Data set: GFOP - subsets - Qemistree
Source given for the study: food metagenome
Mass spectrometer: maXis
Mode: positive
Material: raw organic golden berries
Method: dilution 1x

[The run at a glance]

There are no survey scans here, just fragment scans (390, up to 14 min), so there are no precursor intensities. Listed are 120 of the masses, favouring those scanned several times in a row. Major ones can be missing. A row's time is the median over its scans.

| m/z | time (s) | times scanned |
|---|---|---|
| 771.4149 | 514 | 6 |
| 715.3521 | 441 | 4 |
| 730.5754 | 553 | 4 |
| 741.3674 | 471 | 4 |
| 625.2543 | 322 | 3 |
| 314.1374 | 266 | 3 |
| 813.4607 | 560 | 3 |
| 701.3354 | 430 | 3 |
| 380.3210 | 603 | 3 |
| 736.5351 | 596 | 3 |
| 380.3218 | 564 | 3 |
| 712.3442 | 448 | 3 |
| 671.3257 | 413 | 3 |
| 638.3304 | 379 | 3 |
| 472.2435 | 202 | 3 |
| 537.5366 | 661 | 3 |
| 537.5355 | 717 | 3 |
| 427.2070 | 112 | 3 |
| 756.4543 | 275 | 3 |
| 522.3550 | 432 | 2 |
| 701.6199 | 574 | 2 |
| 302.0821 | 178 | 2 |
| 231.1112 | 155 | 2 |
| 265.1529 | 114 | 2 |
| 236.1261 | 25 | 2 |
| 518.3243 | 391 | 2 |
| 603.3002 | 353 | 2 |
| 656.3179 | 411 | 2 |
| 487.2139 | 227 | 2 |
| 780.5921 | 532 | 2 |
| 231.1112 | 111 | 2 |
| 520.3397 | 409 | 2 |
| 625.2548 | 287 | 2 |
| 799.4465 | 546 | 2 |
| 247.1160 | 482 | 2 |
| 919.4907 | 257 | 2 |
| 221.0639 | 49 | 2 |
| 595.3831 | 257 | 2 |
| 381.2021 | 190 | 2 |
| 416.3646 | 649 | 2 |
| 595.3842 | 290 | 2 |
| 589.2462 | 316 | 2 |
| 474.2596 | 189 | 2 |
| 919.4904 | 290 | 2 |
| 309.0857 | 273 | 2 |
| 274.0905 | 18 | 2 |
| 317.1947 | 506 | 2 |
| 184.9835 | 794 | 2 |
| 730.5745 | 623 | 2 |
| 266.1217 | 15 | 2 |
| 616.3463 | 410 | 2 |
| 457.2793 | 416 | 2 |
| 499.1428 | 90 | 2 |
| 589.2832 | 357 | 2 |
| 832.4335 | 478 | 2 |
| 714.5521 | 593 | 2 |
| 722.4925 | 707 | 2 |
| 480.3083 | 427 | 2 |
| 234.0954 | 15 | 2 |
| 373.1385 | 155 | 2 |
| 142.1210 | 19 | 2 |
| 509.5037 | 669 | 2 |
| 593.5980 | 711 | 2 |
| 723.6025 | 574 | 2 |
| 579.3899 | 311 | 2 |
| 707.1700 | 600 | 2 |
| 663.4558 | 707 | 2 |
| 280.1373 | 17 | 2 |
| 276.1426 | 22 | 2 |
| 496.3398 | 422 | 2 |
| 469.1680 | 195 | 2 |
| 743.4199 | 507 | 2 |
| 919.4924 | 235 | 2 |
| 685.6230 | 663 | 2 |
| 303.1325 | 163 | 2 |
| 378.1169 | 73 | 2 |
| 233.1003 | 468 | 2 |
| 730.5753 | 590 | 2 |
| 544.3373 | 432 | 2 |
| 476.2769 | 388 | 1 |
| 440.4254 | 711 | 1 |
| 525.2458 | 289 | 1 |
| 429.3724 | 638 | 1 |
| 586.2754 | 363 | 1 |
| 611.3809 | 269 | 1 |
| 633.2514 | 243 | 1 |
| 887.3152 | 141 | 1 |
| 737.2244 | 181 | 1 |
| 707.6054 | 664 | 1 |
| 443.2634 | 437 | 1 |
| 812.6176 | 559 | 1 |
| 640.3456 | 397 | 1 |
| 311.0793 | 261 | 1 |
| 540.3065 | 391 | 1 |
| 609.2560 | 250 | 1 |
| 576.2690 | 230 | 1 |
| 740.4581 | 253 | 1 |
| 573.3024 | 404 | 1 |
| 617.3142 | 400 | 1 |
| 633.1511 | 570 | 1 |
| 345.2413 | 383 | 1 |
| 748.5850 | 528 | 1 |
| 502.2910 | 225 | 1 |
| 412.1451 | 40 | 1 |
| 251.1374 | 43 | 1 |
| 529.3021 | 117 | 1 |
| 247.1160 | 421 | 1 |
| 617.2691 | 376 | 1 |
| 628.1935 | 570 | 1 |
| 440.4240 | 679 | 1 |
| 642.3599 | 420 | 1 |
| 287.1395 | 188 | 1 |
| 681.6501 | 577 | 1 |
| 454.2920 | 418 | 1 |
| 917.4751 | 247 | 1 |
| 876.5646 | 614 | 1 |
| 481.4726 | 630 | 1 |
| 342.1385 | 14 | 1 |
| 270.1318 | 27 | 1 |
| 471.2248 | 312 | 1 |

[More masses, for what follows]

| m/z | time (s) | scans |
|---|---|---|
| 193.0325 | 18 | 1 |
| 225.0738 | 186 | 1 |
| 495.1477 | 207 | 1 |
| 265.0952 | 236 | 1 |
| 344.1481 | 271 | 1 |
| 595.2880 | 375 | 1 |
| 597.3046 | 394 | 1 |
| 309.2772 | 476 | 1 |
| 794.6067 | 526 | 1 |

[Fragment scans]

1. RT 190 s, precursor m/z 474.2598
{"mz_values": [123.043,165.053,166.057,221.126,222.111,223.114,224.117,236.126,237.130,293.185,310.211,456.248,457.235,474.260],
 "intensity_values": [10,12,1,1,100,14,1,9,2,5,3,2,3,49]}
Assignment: Likely Di-dihydrocaffeoyl spermidine, O=C(CCc1ccc(O)c(O)c1)NCCCCNCCCNC(=O)CCc1ccc(O)c(O)c1 (C25H35N3O6, [M+H]+). Estimated probability 0.80. Likely class: Phenols.
Structure candidates for C25H35N3O6 [M+H]+, most likely first: 80% Di-dihydrocaffeoyl spermidine, O=C(CCc1ccc(O)c(O)c1)NCCCCNCCCNC(=O)CCc1ccc(O)c(O)c1 | 6% NCCCCN(CCCNC(=O)CCc1ccc(O)c(O)c1)C(=O)CCc1ccc(O)c(O)c1 | 3% NCCCNCCCCN(C(=O)CCc1ccc(O)c(O)c1)C(=O)CCc1ccc(O)c(O)c1 | 3% NCCCN(CCCCNC(=O)CCc1ccc(O)c(O)c1)C(=O)CCc1ccc(O)c(O)c1 | 8% not listed
Peak formulas, by exact mass: 123.043 = C7H7O2+ | 165.053 = C9H9O3+ | 222.111 = C12H16NO3+ | 236.126 = C13H18NO3+ | 474.260 = precursor

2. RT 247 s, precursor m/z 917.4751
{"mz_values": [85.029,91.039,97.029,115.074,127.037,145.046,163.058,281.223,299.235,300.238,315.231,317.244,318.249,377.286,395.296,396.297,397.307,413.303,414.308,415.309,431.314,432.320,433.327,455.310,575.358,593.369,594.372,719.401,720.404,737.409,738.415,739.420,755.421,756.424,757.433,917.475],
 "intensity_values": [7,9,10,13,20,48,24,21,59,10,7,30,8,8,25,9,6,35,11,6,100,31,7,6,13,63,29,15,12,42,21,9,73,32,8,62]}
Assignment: Tentatively CC1CCC2(OC1)OC1CC3C4CCC5CC(OC6OC(CO)C(OC7OC(CO)C(OC8OC(CO)C(O)C(O)C8O)C(O)C7O)C(O)C6O)CCC5(C)C4CC(=O)C3(C)C1C2C or a related isomer (C45H72O19, [M+H]+). Estimated probability 0.51. Likely class: Steroids and steroid derivatives.
Peak formulas, by exact mass: 85.029 = C4H5O2+ | 91.039 = C3H7O3+ | 97.029 = C5H5O2+ | 115.074 = C6H11O2+ | 127.037 = C6H7O3+ | 163.058 = C6H11O5+ | 281.223 = C21H29+ | 299.235 = C21H31O+ | 315.231 = C21H31O2+ | 317.244 = C21H33O2+ | 377.286 = C20H41O6+ | 397.307 = C27H41O2+ | 413.303 = C27H41O3+ | 431.314 = C27H43O4+ | 433.327 = C27H45O4+ | 455.310 = C29H43O4+ | 593.369 = C33H53O9+ | 757.433 = C39H65O14+ | 917.475 = precursor

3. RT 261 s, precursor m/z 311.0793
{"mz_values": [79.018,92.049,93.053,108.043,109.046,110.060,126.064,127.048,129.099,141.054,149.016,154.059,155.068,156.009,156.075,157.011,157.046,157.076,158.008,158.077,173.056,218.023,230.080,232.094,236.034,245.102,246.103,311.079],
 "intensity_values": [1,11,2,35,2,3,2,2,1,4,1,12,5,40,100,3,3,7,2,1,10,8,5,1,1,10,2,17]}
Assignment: Likely Sulfadimethoxine, COc1cc(NS(=O)(=O)c2ccc(N)cc2)nc(OC)n1 (C12H14N4O4S, [M+H]+). Estimated probability 0.79. Likely class: Benzene and substituted derivatives.
Structure candidates for C12H14N4O4S [M+H]+, most likely first: 79% Sulfadimethoxine, COc1cc(NS(=O)(=O)c2ccc(N)cc2)nc(OC)n1 | 9% sulphamoprine, COc1cc(OC)nc(NS(=O)(=O)c2ccc(N)cc2)n1 | 5% Sulfadoxine, COc1ncnc(NS(=O)(=O)c2ccc(N)cc2)c1OC | 7% not listed
Peak formulas, by exact mass: 92.049 = C6H6N+ | 108.043 = C6H6NO+ | 154.059 = C6H8N3O2+ | 156.009 = C6H6NO2S+ | 156.075 = C6H10N3O2+ | 173.056 = C6H9N2O4+ | 245.102 = C12H13N4O2+ | 311.079 = precursor

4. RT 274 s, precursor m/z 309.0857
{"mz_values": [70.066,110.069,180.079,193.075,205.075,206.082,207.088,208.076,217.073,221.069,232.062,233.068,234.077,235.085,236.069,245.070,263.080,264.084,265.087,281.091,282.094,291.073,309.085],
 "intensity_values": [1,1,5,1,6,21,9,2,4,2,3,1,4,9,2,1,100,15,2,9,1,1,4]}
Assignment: Likely Flazin, O=C(O)c1cc2c([nH]c3ccccc32)c(-c2ccc(CO)o2)n1 (C17H12N2O4, [M+H]+). Estimated probability 0.81. Likely class: Harmala alkaloids.
Structure candidates for C17H12N2O4 [M+H]+, most likely first: 81% Flazin, O=C(O)c1cc2c([nH]c3ccccc32)c(-c2ccc(CO)o2)n1 | 19% not listed
Peak formulas, by exact mass: 180.079 = C13H10N+ | 205.075 = C14H9N2+ | 235.085 = C15H11N2O+ | 263.080 = C16H11N2O2+ | 281.091 = C16H13N2O3+ | 309.085 = precursor

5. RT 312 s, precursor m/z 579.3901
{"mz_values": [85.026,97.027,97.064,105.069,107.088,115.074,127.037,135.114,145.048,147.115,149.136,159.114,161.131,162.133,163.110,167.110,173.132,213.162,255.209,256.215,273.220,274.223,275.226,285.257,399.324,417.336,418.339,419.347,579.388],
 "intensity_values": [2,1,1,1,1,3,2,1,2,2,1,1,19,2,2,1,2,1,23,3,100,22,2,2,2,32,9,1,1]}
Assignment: Likely Timosaponin a1, CC1CCC2(OC1)OC1CC3C4CCC5CC(OC6OC(CO)C(O)C(O)C6O)CCC5(C)C4CCC3(C)C1C2C or a close isomer (C33H54O8, [M+H]+). Estimated probability 0.72.
Structure candidates, most likely first: 10% Timosaponin a1, CC1CCC2(OC1)OC1CC3C4CCC5CC(OC6OC(CO)C(O)C(O)C6O)CCC5(C)C4CCC3(C)C1C2C as [M+H]+ | 7% Asparagoside B, CC(CCC1(O)OC2CC3C4CCC5CC(O)CCC5(C)C4CCC3(C)C2C1C)COC1OC(CO)C(O)C(O)C1O as [M+H-H2O]+ | 83% not listed
Peak formulas, by exact mass: 161.131 = C12H17+ | 255.209 = C19H27+ | 273.220 = C19H29O+ | 417.336 = C27H45O3+ | 579.388 = precursor

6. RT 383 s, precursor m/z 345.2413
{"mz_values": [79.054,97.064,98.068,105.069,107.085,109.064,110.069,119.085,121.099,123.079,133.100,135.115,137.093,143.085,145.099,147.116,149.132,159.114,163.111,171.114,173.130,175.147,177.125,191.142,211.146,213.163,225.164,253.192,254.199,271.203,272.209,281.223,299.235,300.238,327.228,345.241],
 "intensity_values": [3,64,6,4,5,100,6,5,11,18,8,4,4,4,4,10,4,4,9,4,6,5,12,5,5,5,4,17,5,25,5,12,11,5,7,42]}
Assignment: [M+H]+ of C22H32O3; best candidate, uncertain: 3-oxo-23,24-bisnor-4-cholenoate, CC(C(=O)O)C1CCC2C3CCC4=CC(=O)CCC4(C)C3CCC12C. Estimated probability 0.56. Likely class: Steroids and steroid derivatives.
Structure candidates for C22H32O3 [M+H]+, most likely first: 56% 3-oxo-23,24-bisnor-4-cholenoate, CC(C(=O)O)C1CCC2C3CCC4=CC(=O)CCC4(C)C3CCC12C | 6% CC(O)(C=O)C1CCC2C3CCC4=CC(=O)CCC4(C)C3CCC21C | 4% Testosterone propionate, CCC(=O)OC1CCC2C3CC=C4CC(=O)CCC4(C)C3CCC12C | 34% not listed
Peak formulas, by exact mass: 97.064 = C6H9O+ | 105.069 = C8H9+ | 107.085 = C8H11+ | 109.064 = C7H9O+ | 119.085 = C9H11+ | 121.099 = C9H13+ | 123.079 = C8H11O+ | 133.100 = C10H13+ | 135.115 = C10H15+ | 145.099 = C11H13+ | 147.116 = C11H15+ | 149.132 = C11H17+ | 159.114 = C12H15+ | 163.111 = C11H15O+ | 173.130 = C13H17+ | 175.147 = C13H19+ | 177.125 = C12H17O+ | 191.142 = C13H19O+ | 211.146 = C16H19+ | 213.163 = C16H21+ | 253.192 = C19H25+ | 271.203 = C19H27O+ | 281.223 = C21H29+ | 299.235 = C21H31O+ | 327.228 = C22H31O2+ | 345.241 = precursor

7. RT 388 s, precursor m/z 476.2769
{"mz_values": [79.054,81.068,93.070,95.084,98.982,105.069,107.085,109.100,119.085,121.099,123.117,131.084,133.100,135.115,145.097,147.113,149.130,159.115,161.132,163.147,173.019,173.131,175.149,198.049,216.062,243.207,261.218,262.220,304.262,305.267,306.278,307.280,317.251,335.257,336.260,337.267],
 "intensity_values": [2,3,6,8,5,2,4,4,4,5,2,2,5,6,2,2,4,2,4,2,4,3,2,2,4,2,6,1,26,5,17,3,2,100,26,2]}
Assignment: Lipid: LPE 18:3 (C23H42NO7P, [M+H]+).
Peak formulas, by exact mass: 93.070 = C7H9+ | 95.084 = C7H11+ | 98.982 = H4O4P+ | 107.085 = C8H11+ | 109.100 = C8H13+ | 119.085 = C9H11+ | 121.099 = C9H13+ | 133.100 = C10H13+ | 135.115 = C10H15+ | 173.019 = C3H10O6P+ | 261.218 = C18H29O+ | 304.262 = C20H34NO+ | 306.278 = C20H36NO+ | 335.257 = C21H35O3+

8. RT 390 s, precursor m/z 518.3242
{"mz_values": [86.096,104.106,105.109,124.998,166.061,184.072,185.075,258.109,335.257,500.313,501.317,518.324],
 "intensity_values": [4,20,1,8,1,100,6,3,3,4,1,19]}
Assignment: Level 3: LPC 18:3 | C26H48NO7P | [M+H]+.
Peak formulas, by exact mass: 86.096 = C5H12N+ | 104.106 = C5H14NO+ | 124.998 = C2H6O4P+ | 184.072 = C5H15NO4P+ | 518.324 = precursor

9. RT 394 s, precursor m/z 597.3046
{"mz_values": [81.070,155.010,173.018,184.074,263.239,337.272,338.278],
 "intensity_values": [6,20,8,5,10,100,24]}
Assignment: A weak lead: LPI 18:2, C27H49O12P, [M+H]+. This scan alone may not settle the call. Estimated probability 0.57.
Peak formulas, by exact mass: 81.070 = C6H9+ | 173.018 = C3H10O6P+ | 337.272 = C21H37O3+

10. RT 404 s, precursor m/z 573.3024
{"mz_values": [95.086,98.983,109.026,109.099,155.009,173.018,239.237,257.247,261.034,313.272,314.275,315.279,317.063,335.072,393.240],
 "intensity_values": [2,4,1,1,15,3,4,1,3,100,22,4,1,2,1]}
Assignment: Likely the lipid LPI 16:0 (C25H49O12P, [M+H]+). Estimated probability 0.90.
Peak formulas, by exact mass: 155.009 = C3H8O5P+ | 313.272 = C19H37O3+

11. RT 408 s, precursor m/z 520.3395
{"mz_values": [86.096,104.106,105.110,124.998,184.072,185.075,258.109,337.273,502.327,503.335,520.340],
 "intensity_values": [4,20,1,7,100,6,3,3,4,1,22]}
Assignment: Fragments are those of a lysophosphatidylcholine. Mass fits LPC 18:2, C26H50NO7P, as [M+H]+. Double-bond position and branching are not determined.
Peak formulas, by exact mass: 86.096 = C5H12N+ | 104.106 = C5H14NO+ | 124.998 = C2H6O4P+ | 184.072 = C5H15NO4P+ | 520.340 = precursor

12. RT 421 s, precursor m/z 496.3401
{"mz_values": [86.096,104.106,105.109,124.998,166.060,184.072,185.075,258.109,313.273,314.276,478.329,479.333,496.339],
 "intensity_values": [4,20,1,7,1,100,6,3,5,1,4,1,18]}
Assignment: LPC 16:0, C24H50NO7P, [M+H]+; lysophosphatidylcholine by its class-specific fragments.
Peak formulas, by exact mass: 86.096 = C5H12N+ | 104.106 = C5H14NO+ | 124.998 = C2H6O4P+ | 184.072 = C5H15NO4P+ | 313.273 = C19H37O3+ | 478.329 = C24H49NO6P+ | 496.339 = precursor

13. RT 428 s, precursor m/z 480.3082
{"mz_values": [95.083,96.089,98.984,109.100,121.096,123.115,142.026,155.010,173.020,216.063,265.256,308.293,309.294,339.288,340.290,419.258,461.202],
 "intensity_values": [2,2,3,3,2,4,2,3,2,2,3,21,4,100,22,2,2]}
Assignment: LPE 18:1, C23H46NO7P, [M+H]+; lysophosphatidylethanolamine by its class-specific fragments.
Peak formulas, by exact mass: 308.293 = C20H38NO+ | 339.288 = C21H39O3+

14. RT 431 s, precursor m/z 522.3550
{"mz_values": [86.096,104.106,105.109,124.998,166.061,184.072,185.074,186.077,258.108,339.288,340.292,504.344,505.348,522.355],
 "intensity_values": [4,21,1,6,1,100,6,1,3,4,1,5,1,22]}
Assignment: LPC 18:1, C26H52NO7P, [M+H]+; lysophosphatidylcholine by its class-specific fragments. Double-bond position and branching are not determined.
Peak formulas, by exact mass: 104.106 = C5H14NO+ | 124.998 = C2H6O4P+ | 184.072 = C5H15NO4P+ | 339.288 = C21H39O3+ | 504.344 = C26H51NO6P+ | 522.355 = precursor

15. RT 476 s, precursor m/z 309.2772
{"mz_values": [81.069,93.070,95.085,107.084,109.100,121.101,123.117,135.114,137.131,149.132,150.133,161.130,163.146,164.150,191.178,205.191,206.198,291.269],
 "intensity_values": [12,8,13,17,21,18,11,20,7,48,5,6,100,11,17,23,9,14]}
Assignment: [M+H]+ of C20H36O2; best candidate, uncertain: Sclareol, C=CC(C)(O)CCC1C(C)(O)CCC2C(C)(C)CCCC21C. Estimated probability 0.57. Likely class: Prenol lipids.
Structure candidates for C20H36O2 [M+H]+, most likely first: 57% Sclareol, C=CC(C)(O)CCC1C(C)(O)CCC2C(C)(C)CCCC21C | 4% CC1(CCO)CCC2C(C)(CCC3C(C)(C)CCCC32C)O1 | 4% CC(O)C1(C)CCC2C(C)(CCC3C(C)(C)CCCC32C)O1 (in silico) | 35% not listed
Peak formulas, by exact mass: 81.069 = C6H9+ | 93.070 = C7H9+ | 95.085 = C7H11+ | 107.084 = C8H11+ | 109.100 = C8H13+ | 121.101 = C9H13+ | 123.117 = C9H15+ | 135.114 = C10H15+ | 137.131 = C10H17+ | 149.132 = C11H17+ | 161.130 = C12H17+ | 163.146 = C12H19+ | 191.178 = C14H23+ | 205.191 = C15H25+ | 291.269 = C20H35O+

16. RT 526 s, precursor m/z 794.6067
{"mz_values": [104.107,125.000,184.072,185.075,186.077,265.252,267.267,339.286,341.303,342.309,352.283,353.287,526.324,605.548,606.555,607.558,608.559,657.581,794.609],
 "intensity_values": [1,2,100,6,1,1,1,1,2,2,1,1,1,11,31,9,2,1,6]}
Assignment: [M+H]+ of PC O-38:5, C46H84NO7P (rule-based lipid annotation).
Peak formulas, by exact mass: 184.072 = C5H15NO4P+ | 605.548 = C39H73O4+

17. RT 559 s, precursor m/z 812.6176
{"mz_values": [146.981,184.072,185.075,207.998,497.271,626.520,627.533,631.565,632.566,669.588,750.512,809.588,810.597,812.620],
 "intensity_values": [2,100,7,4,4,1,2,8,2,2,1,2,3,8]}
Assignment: PC 38:3, C46H86NO8P, [M+H]+; phosphatidylcholine by its class-specific fragments.
Peak formulas, by exact mass: 184.072 = C5H15NO4P+ | 207.998 = C5H7NO6P+ | 631.565 = C41H75O4+

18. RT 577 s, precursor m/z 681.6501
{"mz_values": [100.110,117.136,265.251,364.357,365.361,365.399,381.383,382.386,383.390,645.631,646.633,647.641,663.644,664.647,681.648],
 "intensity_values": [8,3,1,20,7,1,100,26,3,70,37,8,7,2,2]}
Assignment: Tentatively CCCCCCC(O)CCCCCCCCCCC(=O)NCCCCCCNC(=O)CCCCCCCCCCC(O)CCCCCC or a related isomer (C42H84N2O4, [M+H]+). Estimated probability 0.51. Likely class: Fatty Acyls.
Peak formulas, by exact mass: 100.110 = C6H14N+ | 364.357 = C24H46NO+ | 381.383 = C24H49N2O+ | 645.631 = C42H81N2O2+ | 681.648 = precursor

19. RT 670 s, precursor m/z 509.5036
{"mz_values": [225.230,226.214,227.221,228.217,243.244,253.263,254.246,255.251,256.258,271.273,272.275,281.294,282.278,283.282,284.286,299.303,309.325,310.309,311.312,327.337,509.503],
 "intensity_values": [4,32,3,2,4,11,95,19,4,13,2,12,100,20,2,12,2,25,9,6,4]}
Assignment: Tentatively N-[2-(tetradecanoylamino)ethyl]hexadecanamide, CCCCCCCCCCCCCCCC(=O)NCCNC(=O)CCCCCCCCCCCCC or a related isomer (C32H64N2O2, [M+H]+). Estimated probability 0.50. Likely class: Fatty Acyls.
Peak formulas, by exact mass: 226.214 = C14H28NO+ | 253.263 = C16H33N2+ | 254.246 = C16H32NO+ | 271.273 = C16H35N2O+ | 281.294 = C18H37N2+ | 282.278 = C18H36NO+ | 299.303 = C18H39N2O+ | 310.309 = C20H40NO+ | 327.337 = C20H43N2O+ | 509.503 = precursor

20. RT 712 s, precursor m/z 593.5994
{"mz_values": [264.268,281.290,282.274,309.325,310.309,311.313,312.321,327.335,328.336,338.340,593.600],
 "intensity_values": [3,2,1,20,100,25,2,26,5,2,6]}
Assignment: Likely CCCCCCCCCCCCCCCCCC(=O)NCCNC(=O)CCCCCCCCCCCCCCCCC or a close isomer (C38H76N2O2, [M+H]+). Estimated probability 0.75.
Peak formulas, by exact mass: 309.325 = C20H41N2+ | 310.309 = C20H40NO+ | 327.335 = C20H43N2O+ | 593.600 = precursor

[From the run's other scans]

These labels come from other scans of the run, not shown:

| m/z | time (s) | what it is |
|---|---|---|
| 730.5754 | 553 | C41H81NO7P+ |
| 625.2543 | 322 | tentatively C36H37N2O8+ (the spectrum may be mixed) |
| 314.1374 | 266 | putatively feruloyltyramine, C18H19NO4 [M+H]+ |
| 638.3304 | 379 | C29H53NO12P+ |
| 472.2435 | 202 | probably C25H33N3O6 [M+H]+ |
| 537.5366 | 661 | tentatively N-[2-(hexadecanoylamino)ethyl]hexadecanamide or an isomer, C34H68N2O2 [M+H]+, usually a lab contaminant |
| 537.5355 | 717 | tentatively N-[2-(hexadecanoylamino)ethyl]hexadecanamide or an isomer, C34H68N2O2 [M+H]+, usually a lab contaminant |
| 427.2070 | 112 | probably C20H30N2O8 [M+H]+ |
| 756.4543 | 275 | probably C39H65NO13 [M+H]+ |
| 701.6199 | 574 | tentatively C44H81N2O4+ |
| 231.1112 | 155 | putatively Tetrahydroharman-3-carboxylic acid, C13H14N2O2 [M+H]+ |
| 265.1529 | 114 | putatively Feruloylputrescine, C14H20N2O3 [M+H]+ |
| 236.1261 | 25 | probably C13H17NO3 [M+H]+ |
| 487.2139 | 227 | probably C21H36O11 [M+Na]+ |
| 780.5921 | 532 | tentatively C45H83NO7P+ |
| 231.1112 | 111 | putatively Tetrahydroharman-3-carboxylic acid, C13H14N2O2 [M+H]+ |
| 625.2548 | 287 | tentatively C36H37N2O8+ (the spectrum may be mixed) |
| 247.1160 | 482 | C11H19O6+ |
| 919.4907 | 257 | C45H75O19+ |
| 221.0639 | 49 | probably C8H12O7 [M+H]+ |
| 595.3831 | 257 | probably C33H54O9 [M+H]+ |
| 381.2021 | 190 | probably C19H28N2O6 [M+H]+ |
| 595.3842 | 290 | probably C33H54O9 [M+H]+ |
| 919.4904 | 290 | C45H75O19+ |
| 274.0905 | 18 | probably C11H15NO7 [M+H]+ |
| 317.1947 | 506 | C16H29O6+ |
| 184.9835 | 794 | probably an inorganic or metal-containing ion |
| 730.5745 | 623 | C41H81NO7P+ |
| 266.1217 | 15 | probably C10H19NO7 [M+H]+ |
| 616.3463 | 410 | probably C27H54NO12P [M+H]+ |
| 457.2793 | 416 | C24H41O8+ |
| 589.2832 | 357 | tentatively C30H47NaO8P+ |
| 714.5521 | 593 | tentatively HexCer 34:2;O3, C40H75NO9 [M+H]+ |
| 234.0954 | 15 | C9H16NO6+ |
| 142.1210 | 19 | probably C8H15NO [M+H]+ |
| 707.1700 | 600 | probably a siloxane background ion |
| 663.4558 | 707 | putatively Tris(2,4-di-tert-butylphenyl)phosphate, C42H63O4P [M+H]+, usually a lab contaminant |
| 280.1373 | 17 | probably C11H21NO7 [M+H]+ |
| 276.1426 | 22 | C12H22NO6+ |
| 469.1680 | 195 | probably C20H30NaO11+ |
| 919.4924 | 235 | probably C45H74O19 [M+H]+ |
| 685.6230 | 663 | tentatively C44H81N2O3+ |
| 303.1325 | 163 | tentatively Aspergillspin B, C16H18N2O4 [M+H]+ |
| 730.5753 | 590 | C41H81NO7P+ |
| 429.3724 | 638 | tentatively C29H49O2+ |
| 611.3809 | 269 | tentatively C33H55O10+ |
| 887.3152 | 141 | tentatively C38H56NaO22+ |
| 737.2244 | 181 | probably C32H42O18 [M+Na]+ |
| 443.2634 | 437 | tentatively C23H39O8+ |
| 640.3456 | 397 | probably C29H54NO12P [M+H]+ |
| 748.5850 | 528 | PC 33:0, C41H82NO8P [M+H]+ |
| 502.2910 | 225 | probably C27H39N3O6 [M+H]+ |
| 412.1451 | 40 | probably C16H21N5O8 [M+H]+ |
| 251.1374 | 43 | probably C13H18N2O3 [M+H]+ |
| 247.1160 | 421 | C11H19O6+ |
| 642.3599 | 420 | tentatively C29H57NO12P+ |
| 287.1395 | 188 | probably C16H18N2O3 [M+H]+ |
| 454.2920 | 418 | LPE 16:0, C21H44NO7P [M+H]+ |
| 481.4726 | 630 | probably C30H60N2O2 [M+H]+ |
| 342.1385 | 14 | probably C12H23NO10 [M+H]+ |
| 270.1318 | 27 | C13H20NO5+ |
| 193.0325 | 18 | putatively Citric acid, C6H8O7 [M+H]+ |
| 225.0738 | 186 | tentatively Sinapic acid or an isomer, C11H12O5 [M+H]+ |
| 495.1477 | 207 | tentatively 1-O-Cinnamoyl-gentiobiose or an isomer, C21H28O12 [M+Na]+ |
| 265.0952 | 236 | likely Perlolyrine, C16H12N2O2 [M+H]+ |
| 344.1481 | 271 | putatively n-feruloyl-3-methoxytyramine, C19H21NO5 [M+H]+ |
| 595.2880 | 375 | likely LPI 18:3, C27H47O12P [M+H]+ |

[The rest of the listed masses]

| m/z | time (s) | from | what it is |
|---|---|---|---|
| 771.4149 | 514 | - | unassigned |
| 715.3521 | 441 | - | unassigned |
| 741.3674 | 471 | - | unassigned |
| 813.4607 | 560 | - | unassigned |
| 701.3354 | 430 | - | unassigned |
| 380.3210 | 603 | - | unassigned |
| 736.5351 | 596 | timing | probably [M+Na]+ of the molecule that gives 714.5521 (tentatively HexCer 34:2;O3) |
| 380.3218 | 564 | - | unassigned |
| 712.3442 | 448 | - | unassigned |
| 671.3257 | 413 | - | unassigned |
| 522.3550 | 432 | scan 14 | LPC 18:1, C26H52NO7P [M+H]+ |
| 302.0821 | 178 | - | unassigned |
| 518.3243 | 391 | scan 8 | LPC 18:3, C26H48NO7P [M+H]+ |
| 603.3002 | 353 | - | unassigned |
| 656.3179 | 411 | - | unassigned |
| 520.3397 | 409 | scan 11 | LPC 18:2, C26H50NO7P [M+H]+ |
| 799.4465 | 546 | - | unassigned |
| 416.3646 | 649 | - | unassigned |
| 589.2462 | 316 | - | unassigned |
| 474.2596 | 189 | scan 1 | likely Di-dihydrocaffeoyl spermidine, C25H35N3O6 [M+H]+ |
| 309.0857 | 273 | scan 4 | likely Flazin, C17H12N2O4 [M+H]+ |
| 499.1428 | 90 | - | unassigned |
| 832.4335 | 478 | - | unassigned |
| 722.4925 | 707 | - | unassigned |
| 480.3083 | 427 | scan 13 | LPE 18:1, C23H46NO7P [M+H]+ |
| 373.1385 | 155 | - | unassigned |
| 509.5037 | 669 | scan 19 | tentatively N-[2-(tetradecanoylamino)ethyl]hexadecanamide or an isomer, C32H64N2O2 [M+H]+, usually a lab contaminant |
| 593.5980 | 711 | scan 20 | likely CCCCCCCCCCCCCCCCCC(=O)NCCNC(=O)CCCCCCCCCCCCCCCCC or an isomer, C38H76N2O2 [M+H]+, usually a lab contaminant |
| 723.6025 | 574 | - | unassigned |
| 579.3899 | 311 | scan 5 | likely Timosaponin a1 or an isomer, C33H54O8 [M+H]+ |
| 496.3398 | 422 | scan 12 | LPC 16:0, C24H50NO7P [M+H]+ |
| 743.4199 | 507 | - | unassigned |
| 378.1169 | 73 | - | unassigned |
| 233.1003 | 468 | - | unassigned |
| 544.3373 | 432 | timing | probably [M+Na]+ of the molecule that gives 522.3550 (LPC 18:1) |
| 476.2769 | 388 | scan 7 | LPE 18:3, C23H42NO7P [M+H]+ |
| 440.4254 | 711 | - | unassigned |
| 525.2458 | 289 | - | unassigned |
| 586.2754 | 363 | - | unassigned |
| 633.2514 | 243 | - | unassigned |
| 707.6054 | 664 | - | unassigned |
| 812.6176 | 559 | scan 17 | PC 38:3, C46H86NO8P [M+H]+ |
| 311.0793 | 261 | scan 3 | likely Sulfadimethoxine, C12H14N4O4S [M+H]+, often an added standard |
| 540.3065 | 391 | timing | probably [M+Na]+ of the molecule that gives 518.3243 (LPC 18:3) |
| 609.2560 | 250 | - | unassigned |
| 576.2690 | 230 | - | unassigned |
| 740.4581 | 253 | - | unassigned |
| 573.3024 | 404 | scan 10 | likely LPI 16:0, C25H49O12P [M+H]+ |
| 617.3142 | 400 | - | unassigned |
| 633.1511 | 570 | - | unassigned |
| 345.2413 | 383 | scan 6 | tentatively 3-oxo-23,24-bisnor-4-cholenoate, C22H32O3 [M+H]+ |
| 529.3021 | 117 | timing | probably [2M+H]+ of the molecule that gives 265.1529 (putatively Feruloylputrescine) |
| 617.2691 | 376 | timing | probably [M+Na]+ of the molecule that gives 595.2880 (likely LPI 18:3) |
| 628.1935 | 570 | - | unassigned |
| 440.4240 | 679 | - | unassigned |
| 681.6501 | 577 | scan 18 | tentatively CCCCCCC(O)CCCCCCCCCCC(=O)NCCCCCCNC(=O)CCCCCCCCCCC(O)CCCCCC or an isomer, C42H84N2O4 [M+H]+, usually a lab contaminant |
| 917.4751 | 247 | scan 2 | tentatively CC1CCC2(OC1)OC1CC3C4CCC5CC(OC6OC(CO)C(OC7OC(CO)C(OC8OC(CO)C(O)C(O)C8O)C(O)C7O)C(O)C6O)CCC5(C)C4CC(=O)C3(C)C1C2C or an isomer, C45H72O19 [M+H]+ |
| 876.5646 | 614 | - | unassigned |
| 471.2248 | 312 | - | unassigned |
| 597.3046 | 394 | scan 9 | tentatively LPI 18:2, C27H49O12P [M+H]+ |
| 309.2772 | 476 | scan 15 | tentatively Sclareol, C20H36O2 [M+H]+ |
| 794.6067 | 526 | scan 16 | PC O-38:5, C46H84NO7P [M+H]+ |

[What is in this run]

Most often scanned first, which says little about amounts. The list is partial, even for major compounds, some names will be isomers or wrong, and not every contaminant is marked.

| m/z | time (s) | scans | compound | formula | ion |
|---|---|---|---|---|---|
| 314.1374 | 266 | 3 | putatively feruloyltyramine | C18H19NO4 | [M+H]+ |
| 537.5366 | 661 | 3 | tentatively N-[2-(hexadecanoylamino)ethyl]hexadecanamide or an isomer, usually a lab contaminant | C34H68N2O2 | [M+H]+ |
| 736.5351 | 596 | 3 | tentatively HexCer 34:2;O3 | C40H75NO9 | probably [M+Na]+ |
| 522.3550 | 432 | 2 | LPC 18:1 | C26H52NO7P | [M+H]+ |
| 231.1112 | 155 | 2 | putatively Tetrahydroharman-3-carboxylic acid | C13H14N2O2 | [M+H]+ |
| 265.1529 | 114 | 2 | putatively Feruloylputrescine | C14H20N2O3 | [M+H]+ |
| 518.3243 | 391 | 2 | LPC 18:3 | C26H48NO7P | [M+H]+ |
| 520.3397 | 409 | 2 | LPC 18:2 | C26H50NO7P | [M+H]+ |
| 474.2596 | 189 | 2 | likely Di-dihydrocaffeoyl spermidine | C25H35N3O6 | [M+H]+ |
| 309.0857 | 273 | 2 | likely Flazin | C17H12N2O4 | [M+H]+ |
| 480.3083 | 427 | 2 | LPE 18:1 | C23H46NO7P | [M+H]+ |
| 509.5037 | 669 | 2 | tentatively N-[2-(tetradecanoylamino)ethyl]hexadecanamide or an isomer, usually a lab contaminant | C32H64N2O2 | [M+H]+ |
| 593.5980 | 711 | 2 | likely CCCCCCCCCCCCCCCCCC(=O)NCCNC(=O)CCCCCCCCCCCCCCCCC or an isomer, usually a lab contaminant | C38H76N2O2 | [M+H]+ |
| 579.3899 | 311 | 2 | likely Timosaponin a1 or an isomer | C33H54O8 | [M+H]+ |
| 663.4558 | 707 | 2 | putatively Tris(2,4-di-tert-butylphenyl)phosphate, usually a lab contaminant | C42H63O4P | [M+H]+ |
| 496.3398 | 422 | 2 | LPC 16:0 | C24H50NO7P | [M+H]+ |
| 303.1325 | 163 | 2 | tentatively Aspergillspin B | C16H18N2O4 | [M+H]+ |
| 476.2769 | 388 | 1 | LPE 18:3 | C23H42NO7P | [M+H]+ |
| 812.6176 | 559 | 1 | PC 38:3 | C46H86NO8P | [M+H]+ |
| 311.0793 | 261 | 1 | likely Sulfadimethoxine, often an added standard | C12H14N4O4S | [M+H]+ |
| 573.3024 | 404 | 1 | likely LPI 16:0 | C25H49O12P | [M+H]+ |
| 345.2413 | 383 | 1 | tentatively 3-oxo-23,24-bisnor-4-cholenoate | C22H32O3 | [M+H]+ |
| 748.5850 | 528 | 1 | PC 33:0 | C41H82NO8P | [M+H]+ |
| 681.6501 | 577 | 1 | tentatively CCCCCCC(O)CCCCCCCCCCC(=O)NCCCCCCNC(=O)CCCCCCCCCCC(O)CCCCCC or an isomer, usually a lab contaminant | C42H84N2O4 | [M+H]+ |
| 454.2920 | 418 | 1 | LPE 16:0 | C21H44NO7P | [M+H]+ |
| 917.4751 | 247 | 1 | tentatively CC1CCC2(OC1)OC1CC3C4CCC5CC(OC6OC(CO)C(OC7OC(CO)C(OC8OC(CO)C(O)C(O)C8O)C(O)C7O)C(O)C6O)CCC5(C)C4CC(=O)C3(C)C1C2C or an isomer | C45H72O19 | [M+H]+ |
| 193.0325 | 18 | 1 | putatively Citric acid | C6H8O7 | [M+H]+ |
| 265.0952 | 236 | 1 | likely Perlolyrine | C16H12N2O2 | [M+H]+ |
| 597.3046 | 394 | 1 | tentatively LPI 18:2 | C27H49O12P | [M+H]+ |
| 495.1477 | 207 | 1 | tentatively 1-O-Cinnamoyl-gentiobiose or an isomer | C21H28O12 | [M+Na]+ |
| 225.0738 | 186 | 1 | tentatively Sinapic acid or an isomer | C11H12O5 | [M+H]+ |
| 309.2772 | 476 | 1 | tentatively Sclareol | C20H36O2 | [M+H]+ |
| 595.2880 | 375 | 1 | likely LPI 18:3 | C27H47O12P | [M+H]+ |
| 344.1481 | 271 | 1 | putatively n-feruloyl-3-methoxytyramine | C19H21NO5 | [M+H]+ |
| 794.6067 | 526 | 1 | PC O-38:5 | C46H84NO7P | [M+H]+ |